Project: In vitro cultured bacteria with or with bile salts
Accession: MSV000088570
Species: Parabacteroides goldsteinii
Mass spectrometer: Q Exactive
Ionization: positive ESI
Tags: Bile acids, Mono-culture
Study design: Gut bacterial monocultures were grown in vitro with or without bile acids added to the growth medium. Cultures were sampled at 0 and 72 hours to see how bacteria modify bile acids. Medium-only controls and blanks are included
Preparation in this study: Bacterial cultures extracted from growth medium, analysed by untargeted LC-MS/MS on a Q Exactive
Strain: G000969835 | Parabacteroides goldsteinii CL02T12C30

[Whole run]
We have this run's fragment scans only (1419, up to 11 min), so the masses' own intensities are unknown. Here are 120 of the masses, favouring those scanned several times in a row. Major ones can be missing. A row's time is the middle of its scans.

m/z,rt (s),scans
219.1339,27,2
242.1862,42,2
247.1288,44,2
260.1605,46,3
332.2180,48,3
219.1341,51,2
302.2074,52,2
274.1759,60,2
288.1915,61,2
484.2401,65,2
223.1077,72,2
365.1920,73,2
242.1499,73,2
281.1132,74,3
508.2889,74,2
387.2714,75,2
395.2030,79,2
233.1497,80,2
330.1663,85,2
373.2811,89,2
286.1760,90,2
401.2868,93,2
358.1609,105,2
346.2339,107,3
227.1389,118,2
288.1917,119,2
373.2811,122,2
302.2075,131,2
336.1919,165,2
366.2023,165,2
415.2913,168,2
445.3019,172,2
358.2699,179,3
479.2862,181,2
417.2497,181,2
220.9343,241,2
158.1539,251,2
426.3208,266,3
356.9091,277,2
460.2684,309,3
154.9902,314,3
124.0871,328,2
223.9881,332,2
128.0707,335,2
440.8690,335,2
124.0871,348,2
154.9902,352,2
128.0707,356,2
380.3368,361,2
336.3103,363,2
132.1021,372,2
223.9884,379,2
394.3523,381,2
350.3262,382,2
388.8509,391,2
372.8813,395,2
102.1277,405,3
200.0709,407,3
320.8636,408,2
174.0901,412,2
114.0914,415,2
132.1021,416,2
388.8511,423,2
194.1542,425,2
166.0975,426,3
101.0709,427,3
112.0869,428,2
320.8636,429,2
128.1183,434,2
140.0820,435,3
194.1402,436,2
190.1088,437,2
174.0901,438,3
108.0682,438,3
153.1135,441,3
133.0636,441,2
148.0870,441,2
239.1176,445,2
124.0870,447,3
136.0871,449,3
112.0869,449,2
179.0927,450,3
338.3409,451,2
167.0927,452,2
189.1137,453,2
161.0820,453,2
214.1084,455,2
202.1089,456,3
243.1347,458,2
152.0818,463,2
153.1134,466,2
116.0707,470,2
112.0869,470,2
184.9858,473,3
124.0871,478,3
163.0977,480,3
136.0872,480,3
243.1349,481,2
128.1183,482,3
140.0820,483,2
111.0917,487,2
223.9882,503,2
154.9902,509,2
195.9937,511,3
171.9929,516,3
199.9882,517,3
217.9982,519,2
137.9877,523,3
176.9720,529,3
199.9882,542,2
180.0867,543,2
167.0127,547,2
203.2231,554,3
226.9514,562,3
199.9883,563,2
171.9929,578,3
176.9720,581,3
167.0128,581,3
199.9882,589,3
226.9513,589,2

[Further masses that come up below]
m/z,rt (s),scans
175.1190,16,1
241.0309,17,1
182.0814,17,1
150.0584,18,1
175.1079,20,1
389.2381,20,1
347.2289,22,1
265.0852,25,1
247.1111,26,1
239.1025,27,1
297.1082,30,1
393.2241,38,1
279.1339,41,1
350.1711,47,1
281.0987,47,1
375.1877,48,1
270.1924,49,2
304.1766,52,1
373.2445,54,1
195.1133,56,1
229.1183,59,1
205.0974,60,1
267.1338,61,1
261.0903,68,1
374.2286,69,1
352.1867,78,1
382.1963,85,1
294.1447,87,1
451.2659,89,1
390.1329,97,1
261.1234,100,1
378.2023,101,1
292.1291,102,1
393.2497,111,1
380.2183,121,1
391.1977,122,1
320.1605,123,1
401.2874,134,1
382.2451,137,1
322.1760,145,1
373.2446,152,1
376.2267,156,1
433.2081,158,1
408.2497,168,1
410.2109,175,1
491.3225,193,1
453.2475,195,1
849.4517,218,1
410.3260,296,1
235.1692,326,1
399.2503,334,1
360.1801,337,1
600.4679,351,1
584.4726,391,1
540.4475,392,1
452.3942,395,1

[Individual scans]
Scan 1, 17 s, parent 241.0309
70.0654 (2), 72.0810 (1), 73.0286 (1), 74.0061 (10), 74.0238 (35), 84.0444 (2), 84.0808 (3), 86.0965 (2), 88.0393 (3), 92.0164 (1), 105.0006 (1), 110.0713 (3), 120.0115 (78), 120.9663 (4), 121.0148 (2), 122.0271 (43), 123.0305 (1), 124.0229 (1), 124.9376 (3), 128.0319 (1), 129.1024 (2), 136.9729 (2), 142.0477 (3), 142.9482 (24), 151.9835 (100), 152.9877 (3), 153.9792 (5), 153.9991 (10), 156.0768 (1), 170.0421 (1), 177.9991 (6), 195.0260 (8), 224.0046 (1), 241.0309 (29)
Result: [M+H]+, C6H12N2O4S2, NC(CSSCC(N)C(=O)O)C(=O)O, Cystine [level 2]. Class: Carboxylic acids and derivatives.
Peak assignments:
241.0309: precursor
224.0046: C6H10NO4S2+ (NH3 lost)
195.0260: C5H11N2O2S2+ (CH2O2 lost)
177.9991: C5H8NO2S2+ (CH5NO2 lost)
153.9991: C3H8NO2S2+ (C3H5NO2 lost)
151.9835: C3H6NO2S2+ (C3H7NO2 lost)
136.9729: C3H5O2S2+
122.0271: C3H8NO2S+
120.0115: C3H6NO2S+
105.0006: C3H5O2S+
92.0164: C2H6NOS+
88.0393: C3H6NO2+
74.0238: C2H4NO2+
74.0061: C2H4NS+
73.0286: C3H5O2+

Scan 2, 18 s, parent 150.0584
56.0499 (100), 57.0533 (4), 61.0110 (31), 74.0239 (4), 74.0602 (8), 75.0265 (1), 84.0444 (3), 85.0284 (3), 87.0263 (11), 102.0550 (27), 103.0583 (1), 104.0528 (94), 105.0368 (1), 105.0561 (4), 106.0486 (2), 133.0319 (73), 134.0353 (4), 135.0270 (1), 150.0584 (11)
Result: Neutral formula C5H11NO2S ([M+H]+); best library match Methionine, SMILES CSCCC(N)C(=O)O.
Peak assignments:
150.0584: precursor
133.0319: C5H9O2S+ (NH3 lost)
105.0368: C4H9OS+ (CH3NO lost)
104.0528: C4H10NS+ (CH2O2 lost)
102.0550: C4H8NO2+ (CH4S lost)
87.0263: C4H7S+ (CH5NO2 lost)
85.0284: C4H5O2+
84.0444: C4H6NO+
74.0602: C3H8NO+ (C2H4OS lost)
74.0239: C2H4NO2+ (C3H8S lost)
61.0110: C2H5S+ (C3H7NO2 lost)
56.0499: C3H6N+ (C2H6O2S lost)

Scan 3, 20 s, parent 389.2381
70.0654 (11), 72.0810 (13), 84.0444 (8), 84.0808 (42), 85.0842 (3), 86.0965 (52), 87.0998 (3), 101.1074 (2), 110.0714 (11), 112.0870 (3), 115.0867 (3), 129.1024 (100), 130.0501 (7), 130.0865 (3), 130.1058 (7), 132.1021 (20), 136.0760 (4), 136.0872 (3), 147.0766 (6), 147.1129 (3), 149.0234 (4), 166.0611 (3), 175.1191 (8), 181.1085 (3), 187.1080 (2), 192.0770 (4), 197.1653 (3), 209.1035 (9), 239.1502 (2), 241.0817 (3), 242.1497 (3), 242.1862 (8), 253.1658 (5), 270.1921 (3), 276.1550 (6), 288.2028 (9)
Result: Tentatively Lys-Ile-Glu, CCC(C)C(NC(=O)C(N)CCCCN)C(=O)NC(CCC(=O)O)C(=O)O or a related isomer (C17H32N4O6, [M+H]+). Class: Polypeptides.
Possible structures for C17H32N4O6 [M+H]+ (probability):
Lys-Ile-Glu, CCC(C)C(NC(=O)C(N)CCCCN)C(=O)NC(CCC(=O)O)C(=O)O (29%)
Lys-Leu-Glu, CC(C)CC(NC(=O)C(N)CCCCN)C(=O)NC(CCC(=O)O)C(=O)O (9%)
none of these (62%)
Peak assignments:
276.1550: C11H22N3O5+
242.1862: C12H24N3O2+
209.1035: C9H13N4O2+
175.1191: C6H15N4O2+
147.0766: C5H11N2O3+
136.0760: C8H10NO+
132.1021: C6H14NO2+
130.0501: C5H8NO3+
129.1024: C6H13N2O+
110.0714: C5H8N3+
86.0965: C5H12N+
84.0808: C5H10N+
84.0444: C4H6NO+
72.0810: C4H10N+
70.0654: C4H8N+

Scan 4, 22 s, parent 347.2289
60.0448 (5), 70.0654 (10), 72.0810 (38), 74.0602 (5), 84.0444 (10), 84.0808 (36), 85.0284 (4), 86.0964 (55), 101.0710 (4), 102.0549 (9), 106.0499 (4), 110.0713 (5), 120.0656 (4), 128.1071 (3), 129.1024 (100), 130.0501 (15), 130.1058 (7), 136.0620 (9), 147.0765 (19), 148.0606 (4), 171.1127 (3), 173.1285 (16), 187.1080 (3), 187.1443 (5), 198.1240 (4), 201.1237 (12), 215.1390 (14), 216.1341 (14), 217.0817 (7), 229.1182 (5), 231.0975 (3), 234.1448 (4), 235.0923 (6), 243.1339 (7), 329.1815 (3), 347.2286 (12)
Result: Tentatively Lys-Ile-Ser, CCC(C)C(NC(=O)C(N)CCCCN)C(=O)NC(CO)C(=O)O or a related isomer (C15H30N4O5, [M+H]+). Class: Polypeptides.
Peak assignments:
347.2286: precursor
243.1339: C11H19N2O4+
234.1448: C9H20N3O4+
229.1182: C10H17N2O4+
217.0817: C8H13N2O5+
216.1341: C9H18N3O3+
215.1390: C10H19N2O3+
201.1237: C9H17N2O3+
198.1240: C9H16N3O2+
187.1443: C9H19N2O2+
173.1285: C8H17N2O2+
148.0606: C5H10NO4+
147.0765: C5H11N2O3+
130.0501: C5H8NO3+
129.1024: C6H13N2O+
110.0713: C5H8N3+
102.0549: C4H8NO2+
86.0964: C5H12N+
85.0284: C4H5O2+
84.0808: C5H10N+
84.0444: C4H6NO+
74.0602: C3H8NO+
72.0810: C4H10N+
70.0654: C4H8N+
60.0448: C2H6NO+

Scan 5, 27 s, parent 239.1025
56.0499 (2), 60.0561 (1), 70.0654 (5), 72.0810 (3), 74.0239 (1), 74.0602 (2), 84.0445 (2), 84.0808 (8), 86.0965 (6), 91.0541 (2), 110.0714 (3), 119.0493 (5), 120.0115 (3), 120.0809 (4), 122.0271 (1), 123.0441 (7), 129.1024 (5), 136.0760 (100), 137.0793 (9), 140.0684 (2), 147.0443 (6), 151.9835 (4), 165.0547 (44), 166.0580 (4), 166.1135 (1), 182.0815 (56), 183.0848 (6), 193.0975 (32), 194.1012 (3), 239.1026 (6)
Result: Putatively Gly-Tyr (C11H14N2O4, [M+H]+): NCC(=O)NC(Cc1ccc(O)cc1)C(=O)O. Compound class: Organic acids and derivatives > Carboxylic acids and derivatives.
Peak assignments:
239.1026: precursor
193.0975: C10H13N2O2+ (CH2O2 lost)
182.0815: C9H12NO3+ (C2H3NO lost)
165.0547: C9H9O3+ (C2H6N2O lost)
147.0443: C9H7O2+ (C2H8N2O2 lost)
136.0760: C8H10NO+ tyrosine immonium
123.0441: C7H7O2+
120.0809: C8H10N+ phenylalanine immonium
119.0493: C8H7O+
91.0541: C7H7+ benzyl/tropylium
86.0965: C5H12N+
84.0808: C5H10N+
72.0810: C4H10N+
70.0654: C4H8N+

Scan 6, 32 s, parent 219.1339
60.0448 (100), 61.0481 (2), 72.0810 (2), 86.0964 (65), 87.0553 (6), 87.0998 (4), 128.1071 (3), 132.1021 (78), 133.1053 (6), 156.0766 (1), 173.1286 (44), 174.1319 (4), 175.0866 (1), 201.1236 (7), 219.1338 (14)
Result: [M+H]+, C9H18N2O4, CC(C)CC(NC(=O)C(N)CO)C(=O)O, Serylleucine [level 2] No standard was run, so an isomer is possible. Compound class: Organic acids and derivatives / Carboxylic acids and derivatives.
Peak assignments:
219.1338: precursor
201.1236: C9H17N2O3+ (H2O lost)
173.1286: C8H17N2O2+ (CH2O2 lost)
132.1021: C6H14NO2+ (C3H5NO2 lost)
128.1071: C7H14NO+ (C2H5NO3 lost)
87.0553: C3H7N2O+
86.0964: C5H12N+
72.0810: C4H10N+
60.0448: C2H6NO+

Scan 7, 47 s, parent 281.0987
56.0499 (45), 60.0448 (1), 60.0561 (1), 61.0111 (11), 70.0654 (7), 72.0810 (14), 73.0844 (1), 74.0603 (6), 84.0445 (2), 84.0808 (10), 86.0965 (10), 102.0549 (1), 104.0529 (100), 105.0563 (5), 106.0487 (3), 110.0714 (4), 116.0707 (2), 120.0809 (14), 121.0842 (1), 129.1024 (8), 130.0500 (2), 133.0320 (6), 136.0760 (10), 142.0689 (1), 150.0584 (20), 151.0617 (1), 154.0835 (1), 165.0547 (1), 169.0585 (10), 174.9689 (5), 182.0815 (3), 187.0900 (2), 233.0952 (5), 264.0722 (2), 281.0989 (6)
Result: Likely H-met-met-oh, CSCCC(N)C(=O)NC(CCSC)C(=O)O or a close isomer (C10H20N2O3S2, [M+H]+). Class: Carboxylic acids and derivatives.
Peak assignments:
281.0989: precursor
233.0952: C9H17N2O3S+ (CH4S lost)
150.0584: C5H12NO2S+
136.0760: C8H10NO+
133.0320: C5H9O2S+
129.1024: C6H13N2O+
120.0809: C8H10N+
104.0529: C4H10NS+
86.0965: C5H12N+
84.0808: C5H10N+
74.0603: C3H8NO+
72.0810: C4H10N+
70.0654: C4H8N+
61.0111: C2H5S+
56.0499: C3H6N+

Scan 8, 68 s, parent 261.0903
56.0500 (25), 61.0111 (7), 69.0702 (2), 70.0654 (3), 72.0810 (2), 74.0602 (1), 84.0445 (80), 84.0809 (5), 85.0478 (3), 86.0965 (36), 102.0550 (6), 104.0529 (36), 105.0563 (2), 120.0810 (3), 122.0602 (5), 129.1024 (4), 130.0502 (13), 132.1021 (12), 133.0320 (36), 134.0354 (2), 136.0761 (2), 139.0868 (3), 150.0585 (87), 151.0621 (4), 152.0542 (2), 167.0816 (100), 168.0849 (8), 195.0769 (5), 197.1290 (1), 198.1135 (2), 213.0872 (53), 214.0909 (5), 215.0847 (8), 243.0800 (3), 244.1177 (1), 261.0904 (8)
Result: [M+H]+ of PyroGlu-Met (C10H16N2O4S); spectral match. CSCCC(NC(=O)C1CCC(=O)N1)C(=O)O.
Peak assignments:
261.0904: precursor
243.0800: C10H15N2O3S+ (H2O lost)
215.0847: C9H15N2O2S+ (CH2O2 lost)
213.0872: C9H13N2O4+ (CH4S lost)
198.1135: C10H16NO3+ (HNOS lost)
195.0769: C9H11N2O3+
167.0816: C8H11N2O2+ (C2H6O2S lost)
150.0585: C5H12NO2S+
139.0868: C7H11N2O+
133.0320: C5H9O2S+
132.1021: C6H14NO2+
130.0502: C5H8NO3+
129.1024: C6H13N2O+
122.0602: C7H8NO+
120.0810: C8H10N+
104.0529: C4H10NS+
102.0550: C4H8NO2+
86.0965: C5H12N+
84.0809: C5H10N+
84.0445: C4H6NO+

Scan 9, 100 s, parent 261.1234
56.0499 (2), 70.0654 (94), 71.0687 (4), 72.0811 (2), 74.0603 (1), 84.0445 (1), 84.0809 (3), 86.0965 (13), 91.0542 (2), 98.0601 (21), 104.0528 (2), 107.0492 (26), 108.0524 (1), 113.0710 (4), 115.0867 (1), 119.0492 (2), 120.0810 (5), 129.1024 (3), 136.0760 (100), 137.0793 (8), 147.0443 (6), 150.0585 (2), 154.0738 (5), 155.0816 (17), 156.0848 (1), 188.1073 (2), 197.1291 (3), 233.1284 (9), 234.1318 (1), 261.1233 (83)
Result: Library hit: cyclo(tyrosyl-prolyl); C14H16N2O3; [M+H]+; O=C1C(Cc2ccc(O)cc2)N=C(O)C2CCCN12.
Peak assignments:
261.1233: precursor
233.1284: C13H17N2O2+ (CO lost)
188.1073: C12H14NO+ (C2H3NO2 lost)
155.0816: C7H11N2O2+
147.0443: C9H7O2+
136.0760: C8H10NO+ tyrosine immonium
119.0492: C8H7O+
113.0710: C5H9N2O+
107.0492: C7H7O+ hydroxybenzyl
98.0601: C5H8NO+
70.0654: C4H8N+ pyrrolinium (proline/pyrrolidine immonium)

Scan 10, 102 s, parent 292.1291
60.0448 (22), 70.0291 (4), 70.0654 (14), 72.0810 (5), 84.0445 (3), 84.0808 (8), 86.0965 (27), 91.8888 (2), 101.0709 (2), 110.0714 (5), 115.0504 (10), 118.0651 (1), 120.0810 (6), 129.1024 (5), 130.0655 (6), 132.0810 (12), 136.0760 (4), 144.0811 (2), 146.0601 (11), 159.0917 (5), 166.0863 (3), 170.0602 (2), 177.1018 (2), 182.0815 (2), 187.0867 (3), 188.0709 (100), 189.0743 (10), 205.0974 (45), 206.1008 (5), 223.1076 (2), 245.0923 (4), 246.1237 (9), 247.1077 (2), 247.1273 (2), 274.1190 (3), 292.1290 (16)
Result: Likely NC(CO)C(=O)NC(Cc1c[nH]c2ccccc12)C(=O)O or a close isomer (C14H17N3O4, [M+H]+). Class: Carboxylic acids and derivatives.
Peak assignments:
292.1290: precursor
246.1237: C13H16N3O2+ (CH2O2 lost)
245.0923: C13H13N2O3+ (CH5NO lost)
205.0974: C11H13N2O2+ (C3H5NO2 lost)
188.0709: C11H10NO2+
159.0917: C10H11N2+
146.0601: C9H8NO+
136.0760: C8H10NO+
132.0810: C9H10N+
130.0655: C9H8N+
129.1024: C6H13N2O+
120.0810: C8H10N+
115.0504: C4H7N2O2+
110.0714: C5H8N3+
86.0965: C5H12N+
84.0808: C5H10N+
72.0810: C4H10N+
70.0654: C4H8N+
60.0448: C2H6NO+

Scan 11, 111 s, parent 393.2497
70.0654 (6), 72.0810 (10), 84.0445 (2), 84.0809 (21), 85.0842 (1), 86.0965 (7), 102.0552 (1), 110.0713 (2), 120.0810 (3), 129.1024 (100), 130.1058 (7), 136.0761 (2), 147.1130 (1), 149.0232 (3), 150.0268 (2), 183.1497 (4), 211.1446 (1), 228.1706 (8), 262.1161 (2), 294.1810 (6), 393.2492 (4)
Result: Tentatively Val-Lys-Phe, CC(C)C(N)C(=O)NC(CCCCN)C(=O)NC(Cc1ccccc1)C(=O)O or a related isomer (C20H32N4O4, [M+H]+). Class: Polypeptides.
Peak assignments:
393.2492: precursor
294.1810: C15H24N3O3+ (C5H9NO lost)
228.1706: C11H22N3O2+
129.1024: C6H13N2O+
86.0965: C5H12N+
84.0809: C5H10N+
72.0810: C4H10N+
70.0654: C4H8N+

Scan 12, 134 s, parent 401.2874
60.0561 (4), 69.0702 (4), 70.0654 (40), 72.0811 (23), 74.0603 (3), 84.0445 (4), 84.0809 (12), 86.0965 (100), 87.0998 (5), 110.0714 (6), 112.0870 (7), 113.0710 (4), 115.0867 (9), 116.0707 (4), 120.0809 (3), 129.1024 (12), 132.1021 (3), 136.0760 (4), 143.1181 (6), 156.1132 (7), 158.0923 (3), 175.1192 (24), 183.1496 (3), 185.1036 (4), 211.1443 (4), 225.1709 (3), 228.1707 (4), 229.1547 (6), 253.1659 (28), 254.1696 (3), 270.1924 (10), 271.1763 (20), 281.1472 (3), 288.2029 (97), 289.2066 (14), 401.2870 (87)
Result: Tentatively Ile-Arg-Leu, CCC(C)C(N)C(=O)NC(CCCN=C(N)N)C(=O)NC(CC(C)C)C(=O)O or a related isomer (C18H36N6O4, [M+H]+). Class: Polypeptides.
Peak assignments:
401.2870: precursor
288.2029: C12H26N5O3+
271.1763: C12H23N4O3+
270.1924: C12H24N5O2+
253.1659: C12H21N4O2+
229.1547: C11H21N2O3+
185.1036: C7H13N4O2+
175.1192: C6H15N4O2+
156.1132: C7H14N3O+
143.1181: C7H15N2O+
129.1024: C6H13N2O+
116.0707: C5H10NO2+
115.0867: C5H11N2O+
113.0710: C5H9N2O+
112.0870: C5H10N3+
110.0714: C5H8N3+
86.0965: C5H12N+
84.0809: C5H10N+
84.0445: C4H6NO+
72.0811: C4H10N+
70.0654: C4H8N+
69.0702: C5H9+

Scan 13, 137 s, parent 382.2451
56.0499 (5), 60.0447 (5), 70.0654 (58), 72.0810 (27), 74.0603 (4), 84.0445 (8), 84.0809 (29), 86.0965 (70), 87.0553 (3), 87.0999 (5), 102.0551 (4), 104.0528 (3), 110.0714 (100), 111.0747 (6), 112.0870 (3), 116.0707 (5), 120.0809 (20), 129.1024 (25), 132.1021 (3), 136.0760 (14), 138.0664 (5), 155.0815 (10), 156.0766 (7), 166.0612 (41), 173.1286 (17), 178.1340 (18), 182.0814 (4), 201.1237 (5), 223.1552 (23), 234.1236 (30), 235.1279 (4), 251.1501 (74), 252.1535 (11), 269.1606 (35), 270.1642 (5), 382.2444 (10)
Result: Tentatively CCC(C)C(NC(=O)C(Cc1cnc[nH]1)NC(=O)C(N)CC(C)C)C(=O)O or a related isomer (C18H31N5O4, [M+H]+). Class: Polypeptides.
Peak assignments:
382.2444: precursor
269.1606: C12H21N4O3+
251.1501: C12H19N4O2+
234.1236: C12H16N3O2+
223.1552: C11H19N4O+
201.1237: C9H17N2O3+
182.0814: C9H12NO3+
178.1340: C10H16N3+
173.1286: C8H17N2O2+
166.0612: C7H8N3O2+
156.0766: C6H10N3O2+
155.0815: C7H11N2O2+
138.0664: C6H8N3O+
136.0760: C8H10NO+
129.1024: C6H13N2O+
120.0809: C8H10N+
116.0707: C5H10NO2+
110.0714: C5H8N3+
102.0551: C4H8NO2+
86.0965: C5H12N+
84.0809: C5H10N+
84.0445: C4H6NO+
74.0603: C3H8NO+
72.0810: C4H10N+
70.0654: C4H8N+
60.0447: C2H6NO+
56.0499: C3H6N+

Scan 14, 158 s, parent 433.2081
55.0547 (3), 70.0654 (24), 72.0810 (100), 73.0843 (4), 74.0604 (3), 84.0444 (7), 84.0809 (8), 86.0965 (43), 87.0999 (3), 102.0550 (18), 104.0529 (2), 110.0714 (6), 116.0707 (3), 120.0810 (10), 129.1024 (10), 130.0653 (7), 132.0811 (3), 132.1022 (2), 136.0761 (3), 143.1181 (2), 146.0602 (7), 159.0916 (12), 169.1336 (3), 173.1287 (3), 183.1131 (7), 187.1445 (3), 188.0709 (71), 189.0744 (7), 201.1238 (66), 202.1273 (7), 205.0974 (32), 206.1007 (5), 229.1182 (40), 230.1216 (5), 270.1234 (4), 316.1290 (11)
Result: Tentatively CC(C)C(N)C(=O)NC(CCC(=O)O)C(=O)NC(Cc1c[nH]c2ccccc12)C(=O)O or a related isomer (C21H28N4O6, [M+H]+). Class: Polypeptides.
Possible structures for C21H28N4O6 [M+H]+ (probability):
CC(C)C(N)C(=O)NC(CCC(=O)O)C(=O)NC(Cc1c[nH]c2ccccc12)C(=O)O (34%)
CC(C)C(NC(=O)C(N)CCC(=O)O)C(=O)NC(Cc1c[nH]c2ccccc12)C(=O)O (7%)
none of these (59%)
Peak assignments:
316.1290: C16H18N3O4+
270.1234: C15H16N3O2+
229.1182: C10H17N2O4+
205.0974: C11H13N2O2+
201.1238: C9H17N2O3+
188.0709: C11H10NO2+
183.1131: C9H15N2O2+
159.0916: C10H11N2+
146.0602: C9H8NO+
130.0653: C9H8N+
129.1024: C6H13N2O+
120.0810: C8H10N+
110.0714: C5H8N3+
102.0550: C4H8NO2+
86.0965: C5H12N+
84.0809: C5H10N+
84.0444: C4H6NO+
72.0810: C4H10N+
70.0654: C4H8N+

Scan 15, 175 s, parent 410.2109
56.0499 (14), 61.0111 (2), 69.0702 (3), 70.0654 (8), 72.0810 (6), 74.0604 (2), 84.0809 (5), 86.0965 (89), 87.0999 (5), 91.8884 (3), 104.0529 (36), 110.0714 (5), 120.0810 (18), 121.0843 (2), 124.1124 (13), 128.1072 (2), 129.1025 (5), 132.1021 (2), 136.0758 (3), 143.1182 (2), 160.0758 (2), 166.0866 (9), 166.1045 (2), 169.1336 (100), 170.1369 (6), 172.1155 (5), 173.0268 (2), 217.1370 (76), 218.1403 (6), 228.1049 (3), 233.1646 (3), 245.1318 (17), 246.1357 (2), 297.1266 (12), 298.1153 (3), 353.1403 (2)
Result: Tentatively Ile-Met-Phe, CCC(C)C(N)C(=O)NC(CCSC)C(=O)NC(Cc1ccccc1)C(=O)O or a related isomer (C20H31N3O4S, [M+H]+). Class: Polypeptides.
Possible structures for C20H31N3O4S [M+H]+ (probability):
Ile-Met-Phe, CCC(C)C(N)C(=O)NC(CCSC)C(=O)NC(Cc1ccccc1)C(=O)O (13%)
Leu-Met-Phe, CSCCC(NC(=O)C(N)CC(C)C)C(=O)NC(Cc1ccccc1)C(=O)O (7%)
none of these (80%)
Peak assignments:
297.1266: C14H21N2O3S+
217.1370: C10H21N2OS+
172.1155: C9H18NS+
169.1336: C9H17N2O+
166.0866: C9H12NO2+
129.1025: C6H13N2O+
124.1124: C8H14N+
120.0810: C8H10N+
110.0714: C5H8N3+
104.0529: C4H10NS+
86.0965: C5H12N+
84.0809: C5H10N+
72.0810: C4H10N+
70.0654: C4H8N+
56.0499: C3H6N+

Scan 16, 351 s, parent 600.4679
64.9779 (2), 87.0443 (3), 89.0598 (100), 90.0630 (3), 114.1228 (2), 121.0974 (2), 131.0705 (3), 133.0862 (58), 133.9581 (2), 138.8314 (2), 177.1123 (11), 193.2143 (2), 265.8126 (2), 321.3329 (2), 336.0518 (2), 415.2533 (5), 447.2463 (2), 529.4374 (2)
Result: Likely Polidocanol, CCCCCCCCCCCCOCCOCCOCCOCCOCCOCCOCCOCCOCCO or a close isomer (C30H62O10, [M+NH4]+).
Peak assignments:
415.2533: C18H39O10+
177.1123: C8H17O4+
133.0862: C6H13O3+
89.0598: C4H9O2+

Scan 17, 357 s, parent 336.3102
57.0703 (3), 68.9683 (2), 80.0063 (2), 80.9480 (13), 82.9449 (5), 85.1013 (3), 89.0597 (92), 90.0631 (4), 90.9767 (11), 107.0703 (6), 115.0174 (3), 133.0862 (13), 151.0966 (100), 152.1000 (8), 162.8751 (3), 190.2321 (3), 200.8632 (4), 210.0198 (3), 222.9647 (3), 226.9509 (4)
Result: Likely Triethylene Glycol Monododecyl Ether, CCCCCCCCCCCCOCCOCCOCCO or a close isomer (C18H38O4, [M+NH4]+). Class: Organooxygen compounds.
Peak assignments:
151.0966: C6H15O4+
107.0703: C4H11O3+

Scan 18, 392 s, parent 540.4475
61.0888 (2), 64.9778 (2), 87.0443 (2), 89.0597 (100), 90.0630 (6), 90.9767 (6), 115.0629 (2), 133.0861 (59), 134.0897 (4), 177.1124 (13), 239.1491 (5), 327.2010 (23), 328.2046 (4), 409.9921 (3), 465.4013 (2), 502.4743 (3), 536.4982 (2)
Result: Tentatively CCCCCCCCCCCCCCOCCOCCOCCOCCOCCOCCOCCO or a related isomer (C28H58O8, [M+NH4]+). Class: Organooxygen compounds.
Peak assignments:
327.2010: C14H31O8+
239.1491: C10H23O6+

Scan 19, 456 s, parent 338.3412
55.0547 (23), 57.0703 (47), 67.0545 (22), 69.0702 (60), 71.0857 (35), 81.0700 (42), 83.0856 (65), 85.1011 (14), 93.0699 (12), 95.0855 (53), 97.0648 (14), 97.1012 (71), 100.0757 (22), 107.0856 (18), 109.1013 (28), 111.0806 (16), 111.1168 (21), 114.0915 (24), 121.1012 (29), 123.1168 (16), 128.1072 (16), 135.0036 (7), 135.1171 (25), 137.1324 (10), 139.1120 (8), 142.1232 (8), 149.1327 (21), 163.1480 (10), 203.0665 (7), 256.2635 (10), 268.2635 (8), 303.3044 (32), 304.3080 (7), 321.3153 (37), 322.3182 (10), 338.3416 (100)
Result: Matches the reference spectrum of FA 22:1 amide: C22H43NO, ion [M+H]+. (fatty acid amide).
Peak assignments:
338.3416: precursor
321.3153: C22H41O+ (NH3 lost)
303.3044: C22H39+ (H2O + NH3 lost)
268.2635: C17H34NO+ (C5H10 lost)
163.1480: C12H19+
149.1327: C11H17+
142.1232: C8H16NO+
139.1120: C9H15O+
137.1324: C10H17+
135.1171: C10H15+
128.1072: C7H14NO+
123.1168: C9H15+
121.1012: C9H13+
114.0915: C6H12NO+
111.1168: C8H15+
111.0806: C7H11O+
109.1013: C8H13+
107.0856: C8H11+
100.0757: C5H10NO+
97.1012: C7H13+
97.0648: C6H9O+
95.0855: C7H11+
93.0699: C7H9+
85.1011: C6H13+
83.0856: C6H11+
81.0700: C6H9+
71.0857: C5H11+
69.0702: C5H9+
67.0545: C5H7+
57.0703: C4H9+
55.0547: C4H7+

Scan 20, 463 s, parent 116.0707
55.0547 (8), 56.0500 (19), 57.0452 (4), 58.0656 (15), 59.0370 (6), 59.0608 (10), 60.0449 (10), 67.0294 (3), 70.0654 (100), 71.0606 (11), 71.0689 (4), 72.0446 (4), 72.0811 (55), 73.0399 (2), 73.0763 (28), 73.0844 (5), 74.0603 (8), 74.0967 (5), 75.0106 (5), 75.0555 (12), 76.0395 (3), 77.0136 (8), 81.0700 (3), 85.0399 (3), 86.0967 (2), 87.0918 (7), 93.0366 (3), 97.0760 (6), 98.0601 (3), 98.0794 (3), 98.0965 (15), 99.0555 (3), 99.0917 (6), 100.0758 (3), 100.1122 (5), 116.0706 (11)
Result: Likely Proline, O=C(O)C1CCCN1 (C5H9NO2, [M+H]+).
Possible structures for C5H9NO2 [M+H]+ (probability):
Proline, O=C(O)C1CCCN1 (71%)
2-(prop-1-enylamino)acetic acid, CC=CNCC(=O)O (5%)
none of these (24%)
Peak assignments:
116.0706: precursor
74.0603: C3H8NO+ (C2H2O lost)
72.0811: C4H10N+ (CO2 lost)
72.0446: C3H6NO+ (C2H4O lost)
70.0654: C4H8N+ pyrrolinium (proline/pyrrolidine immonium)
60.0449: C2H6NO+ (C3H4O lost)
58.0656: C3H8N+ (C2H2O2 lost)
56.0500: C3H6N+ (C2H4O2 lost)
55.0547: C4H7+ (CH3NO2 lost)

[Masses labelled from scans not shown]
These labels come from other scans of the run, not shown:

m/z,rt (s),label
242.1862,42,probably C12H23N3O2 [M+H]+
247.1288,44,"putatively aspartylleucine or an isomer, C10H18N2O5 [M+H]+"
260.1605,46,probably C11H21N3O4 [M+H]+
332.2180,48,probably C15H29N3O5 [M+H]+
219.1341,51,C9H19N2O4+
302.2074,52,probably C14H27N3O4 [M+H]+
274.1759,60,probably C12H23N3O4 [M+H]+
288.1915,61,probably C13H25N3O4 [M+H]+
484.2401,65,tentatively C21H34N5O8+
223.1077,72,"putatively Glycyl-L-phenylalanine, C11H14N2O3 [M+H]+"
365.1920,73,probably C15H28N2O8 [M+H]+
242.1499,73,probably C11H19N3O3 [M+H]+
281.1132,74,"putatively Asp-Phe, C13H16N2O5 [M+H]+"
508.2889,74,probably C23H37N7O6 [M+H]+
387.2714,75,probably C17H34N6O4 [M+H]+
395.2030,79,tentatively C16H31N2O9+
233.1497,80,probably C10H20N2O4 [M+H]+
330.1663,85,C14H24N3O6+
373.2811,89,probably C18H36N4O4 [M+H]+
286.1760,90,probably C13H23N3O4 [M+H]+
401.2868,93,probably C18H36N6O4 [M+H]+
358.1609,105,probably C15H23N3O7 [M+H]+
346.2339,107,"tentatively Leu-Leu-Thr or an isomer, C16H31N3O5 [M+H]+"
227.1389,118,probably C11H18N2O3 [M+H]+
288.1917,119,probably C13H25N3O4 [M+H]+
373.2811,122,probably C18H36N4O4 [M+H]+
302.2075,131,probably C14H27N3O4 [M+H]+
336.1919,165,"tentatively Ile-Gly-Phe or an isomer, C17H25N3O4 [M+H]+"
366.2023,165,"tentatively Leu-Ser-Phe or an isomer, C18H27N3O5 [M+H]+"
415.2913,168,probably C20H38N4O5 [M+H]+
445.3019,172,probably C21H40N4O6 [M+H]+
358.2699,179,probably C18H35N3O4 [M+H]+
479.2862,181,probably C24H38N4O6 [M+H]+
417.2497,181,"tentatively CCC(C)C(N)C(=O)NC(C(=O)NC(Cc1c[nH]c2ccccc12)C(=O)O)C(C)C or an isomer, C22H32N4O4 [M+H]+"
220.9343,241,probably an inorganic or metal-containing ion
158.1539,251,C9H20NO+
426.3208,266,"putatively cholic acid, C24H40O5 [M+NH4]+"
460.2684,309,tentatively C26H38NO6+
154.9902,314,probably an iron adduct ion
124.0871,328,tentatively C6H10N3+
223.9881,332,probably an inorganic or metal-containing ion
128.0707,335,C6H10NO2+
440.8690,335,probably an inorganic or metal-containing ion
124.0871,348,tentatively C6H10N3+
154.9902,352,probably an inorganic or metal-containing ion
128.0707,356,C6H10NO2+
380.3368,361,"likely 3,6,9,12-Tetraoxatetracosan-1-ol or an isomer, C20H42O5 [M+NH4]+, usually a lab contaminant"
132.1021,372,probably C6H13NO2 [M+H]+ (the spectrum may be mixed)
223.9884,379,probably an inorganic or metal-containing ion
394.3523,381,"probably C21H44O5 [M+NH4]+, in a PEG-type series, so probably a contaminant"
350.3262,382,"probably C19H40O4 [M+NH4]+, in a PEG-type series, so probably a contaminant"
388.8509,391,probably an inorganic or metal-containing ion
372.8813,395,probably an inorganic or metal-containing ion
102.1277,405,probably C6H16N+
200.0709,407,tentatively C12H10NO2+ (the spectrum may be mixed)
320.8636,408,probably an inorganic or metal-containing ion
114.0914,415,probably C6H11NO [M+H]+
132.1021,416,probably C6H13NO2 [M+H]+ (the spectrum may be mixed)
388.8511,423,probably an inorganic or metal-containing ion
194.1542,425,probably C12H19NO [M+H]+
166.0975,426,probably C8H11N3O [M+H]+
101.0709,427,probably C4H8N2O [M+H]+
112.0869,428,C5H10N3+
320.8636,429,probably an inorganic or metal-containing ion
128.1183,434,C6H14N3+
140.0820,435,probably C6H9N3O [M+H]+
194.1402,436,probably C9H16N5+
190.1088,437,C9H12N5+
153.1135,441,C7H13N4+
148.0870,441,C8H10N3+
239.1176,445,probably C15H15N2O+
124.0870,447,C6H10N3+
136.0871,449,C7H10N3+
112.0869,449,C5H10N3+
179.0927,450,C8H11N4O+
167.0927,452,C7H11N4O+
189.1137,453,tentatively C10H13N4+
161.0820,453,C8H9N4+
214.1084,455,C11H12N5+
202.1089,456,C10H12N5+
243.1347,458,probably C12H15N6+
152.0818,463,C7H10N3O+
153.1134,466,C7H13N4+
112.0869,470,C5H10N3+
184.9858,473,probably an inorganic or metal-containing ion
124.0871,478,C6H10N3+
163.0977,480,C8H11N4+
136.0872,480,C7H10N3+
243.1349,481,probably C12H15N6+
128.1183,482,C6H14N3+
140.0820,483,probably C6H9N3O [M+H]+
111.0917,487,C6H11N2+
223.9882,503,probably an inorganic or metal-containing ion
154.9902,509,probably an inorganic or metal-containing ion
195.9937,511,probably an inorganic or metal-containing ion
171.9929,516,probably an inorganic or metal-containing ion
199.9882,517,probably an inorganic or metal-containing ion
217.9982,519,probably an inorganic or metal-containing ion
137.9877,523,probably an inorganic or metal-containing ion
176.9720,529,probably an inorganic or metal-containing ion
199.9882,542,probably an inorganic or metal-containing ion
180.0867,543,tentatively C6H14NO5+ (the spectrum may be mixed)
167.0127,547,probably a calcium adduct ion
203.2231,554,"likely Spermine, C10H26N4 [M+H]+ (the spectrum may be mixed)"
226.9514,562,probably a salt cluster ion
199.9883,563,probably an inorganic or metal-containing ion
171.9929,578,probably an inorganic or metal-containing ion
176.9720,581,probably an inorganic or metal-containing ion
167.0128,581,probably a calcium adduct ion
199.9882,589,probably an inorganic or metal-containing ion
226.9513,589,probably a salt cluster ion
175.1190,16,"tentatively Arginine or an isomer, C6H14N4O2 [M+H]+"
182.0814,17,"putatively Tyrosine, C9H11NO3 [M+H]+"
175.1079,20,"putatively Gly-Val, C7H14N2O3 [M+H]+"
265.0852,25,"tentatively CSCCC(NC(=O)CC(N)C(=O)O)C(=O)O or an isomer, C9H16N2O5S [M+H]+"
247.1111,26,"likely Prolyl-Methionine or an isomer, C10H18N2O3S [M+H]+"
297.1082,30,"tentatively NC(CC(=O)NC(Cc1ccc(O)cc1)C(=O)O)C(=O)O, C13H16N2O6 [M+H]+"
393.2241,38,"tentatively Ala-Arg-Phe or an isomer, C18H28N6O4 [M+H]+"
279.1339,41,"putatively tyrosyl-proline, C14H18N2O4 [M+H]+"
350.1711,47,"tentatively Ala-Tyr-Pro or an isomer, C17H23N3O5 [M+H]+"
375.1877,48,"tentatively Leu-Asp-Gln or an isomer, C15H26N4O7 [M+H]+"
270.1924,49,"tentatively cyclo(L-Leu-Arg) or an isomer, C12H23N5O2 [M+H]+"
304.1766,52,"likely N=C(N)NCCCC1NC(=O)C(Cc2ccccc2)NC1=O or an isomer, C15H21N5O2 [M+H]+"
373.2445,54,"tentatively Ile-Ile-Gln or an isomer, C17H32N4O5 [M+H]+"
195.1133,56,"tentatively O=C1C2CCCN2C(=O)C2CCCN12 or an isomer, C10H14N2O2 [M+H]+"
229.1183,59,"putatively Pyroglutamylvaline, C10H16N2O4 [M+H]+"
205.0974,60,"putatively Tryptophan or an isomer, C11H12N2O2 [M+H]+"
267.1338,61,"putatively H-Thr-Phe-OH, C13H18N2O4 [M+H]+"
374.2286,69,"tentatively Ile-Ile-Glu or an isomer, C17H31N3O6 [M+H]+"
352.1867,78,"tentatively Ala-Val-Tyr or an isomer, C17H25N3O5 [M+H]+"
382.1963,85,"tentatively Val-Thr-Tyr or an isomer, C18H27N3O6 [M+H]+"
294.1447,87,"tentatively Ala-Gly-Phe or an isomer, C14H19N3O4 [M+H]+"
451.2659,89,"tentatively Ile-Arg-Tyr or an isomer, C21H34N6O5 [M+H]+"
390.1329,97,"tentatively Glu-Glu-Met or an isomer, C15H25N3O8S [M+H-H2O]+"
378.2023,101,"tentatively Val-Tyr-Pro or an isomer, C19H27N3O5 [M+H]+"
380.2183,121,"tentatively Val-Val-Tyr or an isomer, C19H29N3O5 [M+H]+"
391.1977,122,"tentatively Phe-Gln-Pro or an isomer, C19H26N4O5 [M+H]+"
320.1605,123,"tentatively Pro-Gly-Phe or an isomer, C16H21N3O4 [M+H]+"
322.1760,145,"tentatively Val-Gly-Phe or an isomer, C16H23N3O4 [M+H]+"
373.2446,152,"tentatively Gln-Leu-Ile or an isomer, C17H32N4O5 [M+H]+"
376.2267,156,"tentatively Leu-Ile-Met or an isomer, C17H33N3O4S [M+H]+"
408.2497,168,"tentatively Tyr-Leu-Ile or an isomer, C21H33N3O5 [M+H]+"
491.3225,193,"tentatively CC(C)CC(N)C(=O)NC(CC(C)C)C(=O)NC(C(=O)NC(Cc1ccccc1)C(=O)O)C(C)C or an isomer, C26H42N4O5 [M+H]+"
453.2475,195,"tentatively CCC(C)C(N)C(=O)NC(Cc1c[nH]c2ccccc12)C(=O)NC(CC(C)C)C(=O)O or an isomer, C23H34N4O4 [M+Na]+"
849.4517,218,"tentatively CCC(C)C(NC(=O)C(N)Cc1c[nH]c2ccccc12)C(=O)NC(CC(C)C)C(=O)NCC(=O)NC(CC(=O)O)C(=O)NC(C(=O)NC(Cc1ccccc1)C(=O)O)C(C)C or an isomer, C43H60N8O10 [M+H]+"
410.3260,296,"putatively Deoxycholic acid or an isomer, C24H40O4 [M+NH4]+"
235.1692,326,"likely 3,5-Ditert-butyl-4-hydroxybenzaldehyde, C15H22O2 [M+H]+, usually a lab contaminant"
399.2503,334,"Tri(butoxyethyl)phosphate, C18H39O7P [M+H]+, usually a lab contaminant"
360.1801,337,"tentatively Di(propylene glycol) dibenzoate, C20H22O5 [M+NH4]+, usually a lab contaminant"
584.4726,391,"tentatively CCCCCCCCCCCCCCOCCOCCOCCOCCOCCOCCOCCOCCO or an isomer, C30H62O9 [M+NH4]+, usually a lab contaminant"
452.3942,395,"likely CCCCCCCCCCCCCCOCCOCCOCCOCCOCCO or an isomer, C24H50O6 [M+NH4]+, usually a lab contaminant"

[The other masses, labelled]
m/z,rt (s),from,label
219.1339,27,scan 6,"putatively Serylleucine or an isomer, C9H18N2O4 [M+H]+"
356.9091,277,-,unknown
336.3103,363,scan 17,"likely Triethylene Glycol Monododecyl Ether or an isomer, C18H38O4 [M+NH4]+, usually a lab contaminant"
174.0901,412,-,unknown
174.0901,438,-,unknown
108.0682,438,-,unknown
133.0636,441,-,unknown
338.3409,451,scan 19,"putatively FA 22:1 amide, C22H43NO [M+H]+, usually a lab contaminant"
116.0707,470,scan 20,"likely Proline, C5H9NO2 [M+H]+"
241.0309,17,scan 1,"putatively Cystine, C6H12N2O4S2 [M+H]+"
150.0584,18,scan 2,"putatively Methionine, C5H11NO2S [M+H]+"
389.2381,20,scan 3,"tentatively Lys-Ile-Glu or an isomer, C17H32N4O6 [M+H]+"
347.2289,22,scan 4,"tentatively Lys-Ile-Ser or an isomer, C15H30N4O5 [M+H]+"
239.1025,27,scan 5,"putatively Gly-Tyr, C11H14N2O4 [M+H]+"
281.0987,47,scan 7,"likely H-met-met-oh or an isomer, C10H20N2O3S2 [M+H]+"
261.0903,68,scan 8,"putatively PyroGlu-Met, C10H16N2O4S [M+H]+"
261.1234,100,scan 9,"putatively cyclo(tyrosyl-prolyl), C14H16N2O3 [M+H]+"
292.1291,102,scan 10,"likely NC(CO)C(=O)NC(Cc1c[nH]c2ccccc12)C(=O)O or an isomer, C14H17N3O4 [M+H]+"
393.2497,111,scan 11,"tentatively Val-Lys-Phe or an isomer, C20H32N4O4 [M+H]+"
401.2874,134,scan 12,"tentatively Ile-Arg-Leu or an isomer, C18H36N6O4 [M+H]+"
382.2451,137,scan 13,"tentatively CCC(C)C(NC(=O)C(Cc1cnc[nH]1)NC(=O)C(N)CC(C)C)C(=O)O or an isomer, C18H31N5O4 [M+H]+"
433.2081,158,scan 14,"tentatively CC(C)C(N)C(=O)NC(CCC(=O)O)C(=O)NC(Cc1c[nH]c2ccccc12)C(=O)O or an isomer, C21H28N4O6 [M+H]+"
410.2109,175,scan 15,"tentatively Ile-Met-Phe or an isomer, C20H31N3O4S [M+H]+"
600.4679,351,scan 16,"likely Polidocanol or an isomer, C30H62O10 [M+NH4]+, usually a lab contaminant"
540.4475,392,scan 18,"tentatively CCCCCCCCCCCCCCOCCOCCOCCOCCOCCOCCOCCO or an isomer, C28H58O8 [M+NH4]+, usually a lab contaminant"

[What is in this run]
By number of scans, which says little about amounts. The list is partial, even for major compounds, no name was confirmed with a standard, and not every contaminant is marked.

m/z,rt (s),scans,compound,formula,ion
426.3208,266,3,putatively cholic acid,C24H40O5,[M+NH4]+
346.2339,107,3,tentatively Leu-Leu-Thr or an isomer,C16H31N3O5,[M+H]+
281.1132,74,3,putatively Asp-Phe,C13H16N2O5,[M+H]+
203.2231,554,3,likely Spermine (the spectrum may be mixed),C10H26N4,[M+H]+
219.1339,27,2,putatively Serylleucine or an isomer,C9H18N2O4,[M+H]+
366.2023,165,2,tentatively Leu-Ser-Phe or an isomer,C18H27N3O5,[M+H]+
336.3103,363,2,"likely Triethylene Glycol Monododecyl Ether or an isomer, usually a lab contaminant",C18H38O4,[M+NH4]+
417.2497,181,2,tentatively CCC(C)C(N)C(=O)NC(C(=O)NC(Cc1c[nH]c2ccccc12)C(=O)O)C(C)C or an isomer,C22H32N4O4,[M+H]+
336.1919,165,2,tentatively Ile-Gly-Phe or an isomer,C17H25N3O4,[M+H]+
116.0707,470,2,likely Proline,C5H9NO2,[M+H]+
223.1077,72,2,putatively Glycyl-L-phenylalanine,C11H14N2O3,[M+H]+
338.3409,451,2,"putatively FA 22:1 amide, usually a lab contaminant",C22H43NO,[M+H]+
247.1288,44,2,putatively aspartylleucine or an isomer,C10H18N2O5,[M+H]+
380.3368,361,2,"likely 3,6,9,12-Tetraoxatetracosan-1-ol or an isomer, usually a lab contaminant",C20H42O5,[M+NH4]+
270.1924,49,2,tentatively cyclo(L-Leu-Arg) or an isomer,C12H23N5O2,[M+H]+
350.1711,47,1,tentatively Ala-Tyr-Pro or an isomer,C17H23N3O5,[M+H]+
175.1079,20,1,putatively Gly-Val,C7H14N2O3,[M+H]+
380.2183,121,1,tentatively Val-Val-Tyr or an isomer,C19H29N3O5,[M+H]+
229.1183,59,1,putatively Pyroglutamylvaline,C10H16N2O4,[M+H]+
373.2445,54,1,tentatively Ile-Ile-Gln or an isomer,C17H32N4O5,[M+H]+
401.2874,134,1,tentatively Ile-Arg-Leu or an isomer,C18H36N6O4,[M+H]+
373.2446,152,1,tentatively Gln-Leu-Ile or an isomer,C17H32N4O5,[M+H]+
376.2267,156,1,tentatively Leu-Ile-Met or an isomer,C17H33N3O4S,[M+H]+
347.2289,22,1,tentatively Lys-Ile-Ser or an isomer,C15H30N4O5,[M+H]+
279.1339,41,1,putatively tyrosyl-proline,C14H18N2O4,[M+H]+
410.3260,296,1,putatively Deoxycholic acid or an isomer,C24H40O4,[M+NH4]+
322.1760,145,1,tentatively Val-Gly-Phe or an isomer,C16H23N3O4,[M+H]+
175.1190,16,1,tentatively Arginine or an isomer,C6H14N4O2,[M+H]+
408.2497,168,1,tentatively Tyr-Leu-Ile or an isomer,C21H33N3O5,[M+H]+
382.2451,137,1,tentatively CCC(C)C(NC(=O)C(Cc1cnc[nH]1)NC(=O)C(N)CC(C)C)C(=O)O or an isomer,C18H31N5O4,[M+H]+
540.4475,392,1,"tentatively CCCCCCCCCCCCCCOCCOCCOCCOCCOCCOCCOCCO or an isomer, usually a lab contaminant",C28H58O8,[M+NH4]+
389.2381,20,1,tentatively Lys-Ile-Glu or an isomer,C17H32N4O6,[M+H]+
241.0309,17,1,putatively Cystine,C6H12N2O4S2,[M+H]+
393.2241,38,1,tentatively Ala-Arg-Phe or an isomer,C18H28N6O4,[M+H]+
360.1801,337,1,"tentatively Di(propylene glycol) dibenzoate, usually a lab contaminant",C20H22O5,[M+NH4]+
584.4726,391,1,"tentatively CCCCCCCCCCCCCCOCCOCCOCCOCCOCCOCCOCCOCCO or an isomer, usually a lab contaminant",C30H62O9,[M+NH4]+
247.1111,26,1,likely Prolyl-Methionine or an isomer,C10H18N2O3S,[M+H]+
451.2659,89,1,tentatively Ile-Arg-Tyr or an isomer,C21H34N6O5,[M+H]+
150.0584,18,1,putatively Methionine,C5H11NO2S,[M+H]+
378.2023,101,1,tentatively Val-Tyr-Pro or an isomer,C19H27N3O5,[M+H]+
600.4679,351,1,"likely Polidocanol or an isomer, usually a lab contaminant",C30H62O10,[M+NH4]+
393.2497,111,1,tentatively Val-Lys-Phe or an isomer,C20H32N4O4,[M+H]+
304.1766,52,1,likely N=C(N)NCCCC1NC(=O)C(Cc2ccccc2)NC1=O or an isomer,C15H21N5O2,[M+H]+
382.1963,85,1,tentatively Val-Thr-Tyr or an isomer,C18H27N3O6,[M+H]+
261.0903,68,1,putatively PyroGlu-Met,C10H16N2O4S,[M+H]+
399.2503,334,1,"Tri(butoxyethyl)phosphate, usually a lab contaminant",C18H39O7P,[M+H]+
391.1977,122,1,tentatively Phe-Gln-Pro or an isomer,C19H26N4O5,[M+H]+
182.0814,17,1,putatively Tyrosine,C9H11NO3,[M+H]+
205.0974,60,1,putatively Tryptophan or an isomer,C11H12N2O2,[M+H]+
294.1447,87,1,tentatively Ala-Gly-Phe or an isomer,C14H19N3O4,[M+H]+
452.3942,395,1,"likely CCCCCCCCCCCCCCOCCOCCOCCOCCOCCO or an isomer, usually a lab contaminant",C24H50O6,[M+NH4]+
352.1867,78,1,tentatively Ala-Val-Tyr or an isomer,C17H25N3O5,[M+H]+
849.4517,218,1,tentatively CCC(C)C(NC(=O)C(N)Cc1c[nH]c2ccccc12)C(=O)NC(CC(C)C)C(=O)NCC(=O)NC(CC(=O)O)C(=O)NC(C(=O)NC(Cc1ccccc1)C(=O)O)C(C)C or an isomer,C43H60N8O10,[M+H]+
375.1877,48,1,tentatively Leu-Asp-Gln or an isomer,C15H26N4O7,[M+H]+
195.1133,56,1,tentatively O=C1C2CCCN2C(=O)C2CCCN12 or an isomer,C10H14N2O2,[M+H]+
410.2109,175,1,tentatively Ile-Met-Phe or an isomer,C20H31N3O4S,[M+H]+
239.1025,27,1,putatively Gly-Tyr,C11H14N2O4,[M+H]+
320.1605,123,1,tentatively Pro-Gly-Phe or an isomer,C16H21N3O4,[M+H]+
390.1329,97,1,tentatively Glu-Glu-Met or an isomer,C15H25N3O8S,[M+H-H2O]+
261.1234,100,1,putatively cyclo(tyrosyl-prolyl),C14H16N2O3,[M+H]+
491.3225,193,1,tentatively CC(C)CC(N)C(=O)NC(CC(C)C)C(=O)NC(C(=O)NC(Cc1ccccc1)C(=O)O)C(C)C or an isomer,C26H42N4O5,[M+H]+
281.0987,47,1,likely H-met-met-oh or an isomer,C10H20N2O3S2,[M+H]+
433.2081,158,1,tentatively CC(C)C(N)C(=O)NC(CCC(=O)O)C(=O)NC(Cc1c[nH]c2ccccc12)C(=O)O or an isomer,C21H28N4O6,[M+H]+
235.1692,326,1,"likely 3,5-Ditert-butyl-4-hydroxybenzaldehyde, usually a lab contaminant",C15H22O2,[M+H]+
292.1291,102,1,likely NC(CO)C(=O)NC(Cc1c[nH]c2ccccc12)C(=O)O or an isomer,C14H17N3O4,[M+H]+
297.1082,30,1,tentatively NC(CC(=O)NC(Cc1ccc(O)cc1)C(=O)O)C(=O)O,C13H16N2O6,[M+H]+
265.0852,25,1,tentatively CSCCC(NC(=O)CC(N)C(=O)O)C(=O)O or an isomer,C9H16N2O5S,[M+H]+
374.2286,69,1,tentatively Ile-Ile-Glu or an isomer,C17H31N3O6,[M+H]+
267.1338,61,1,putatively H-Thr-Phe-OH,C13H18N2O4,[M+H]+
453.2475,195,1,tentatively CCC(C)C(N)C(=O)NC(Cc1c[nH]c2ccccc12)C(=O)NC(CC(C)C)C(=O)O or an isomer,C23H34N4O4,[M+Na]+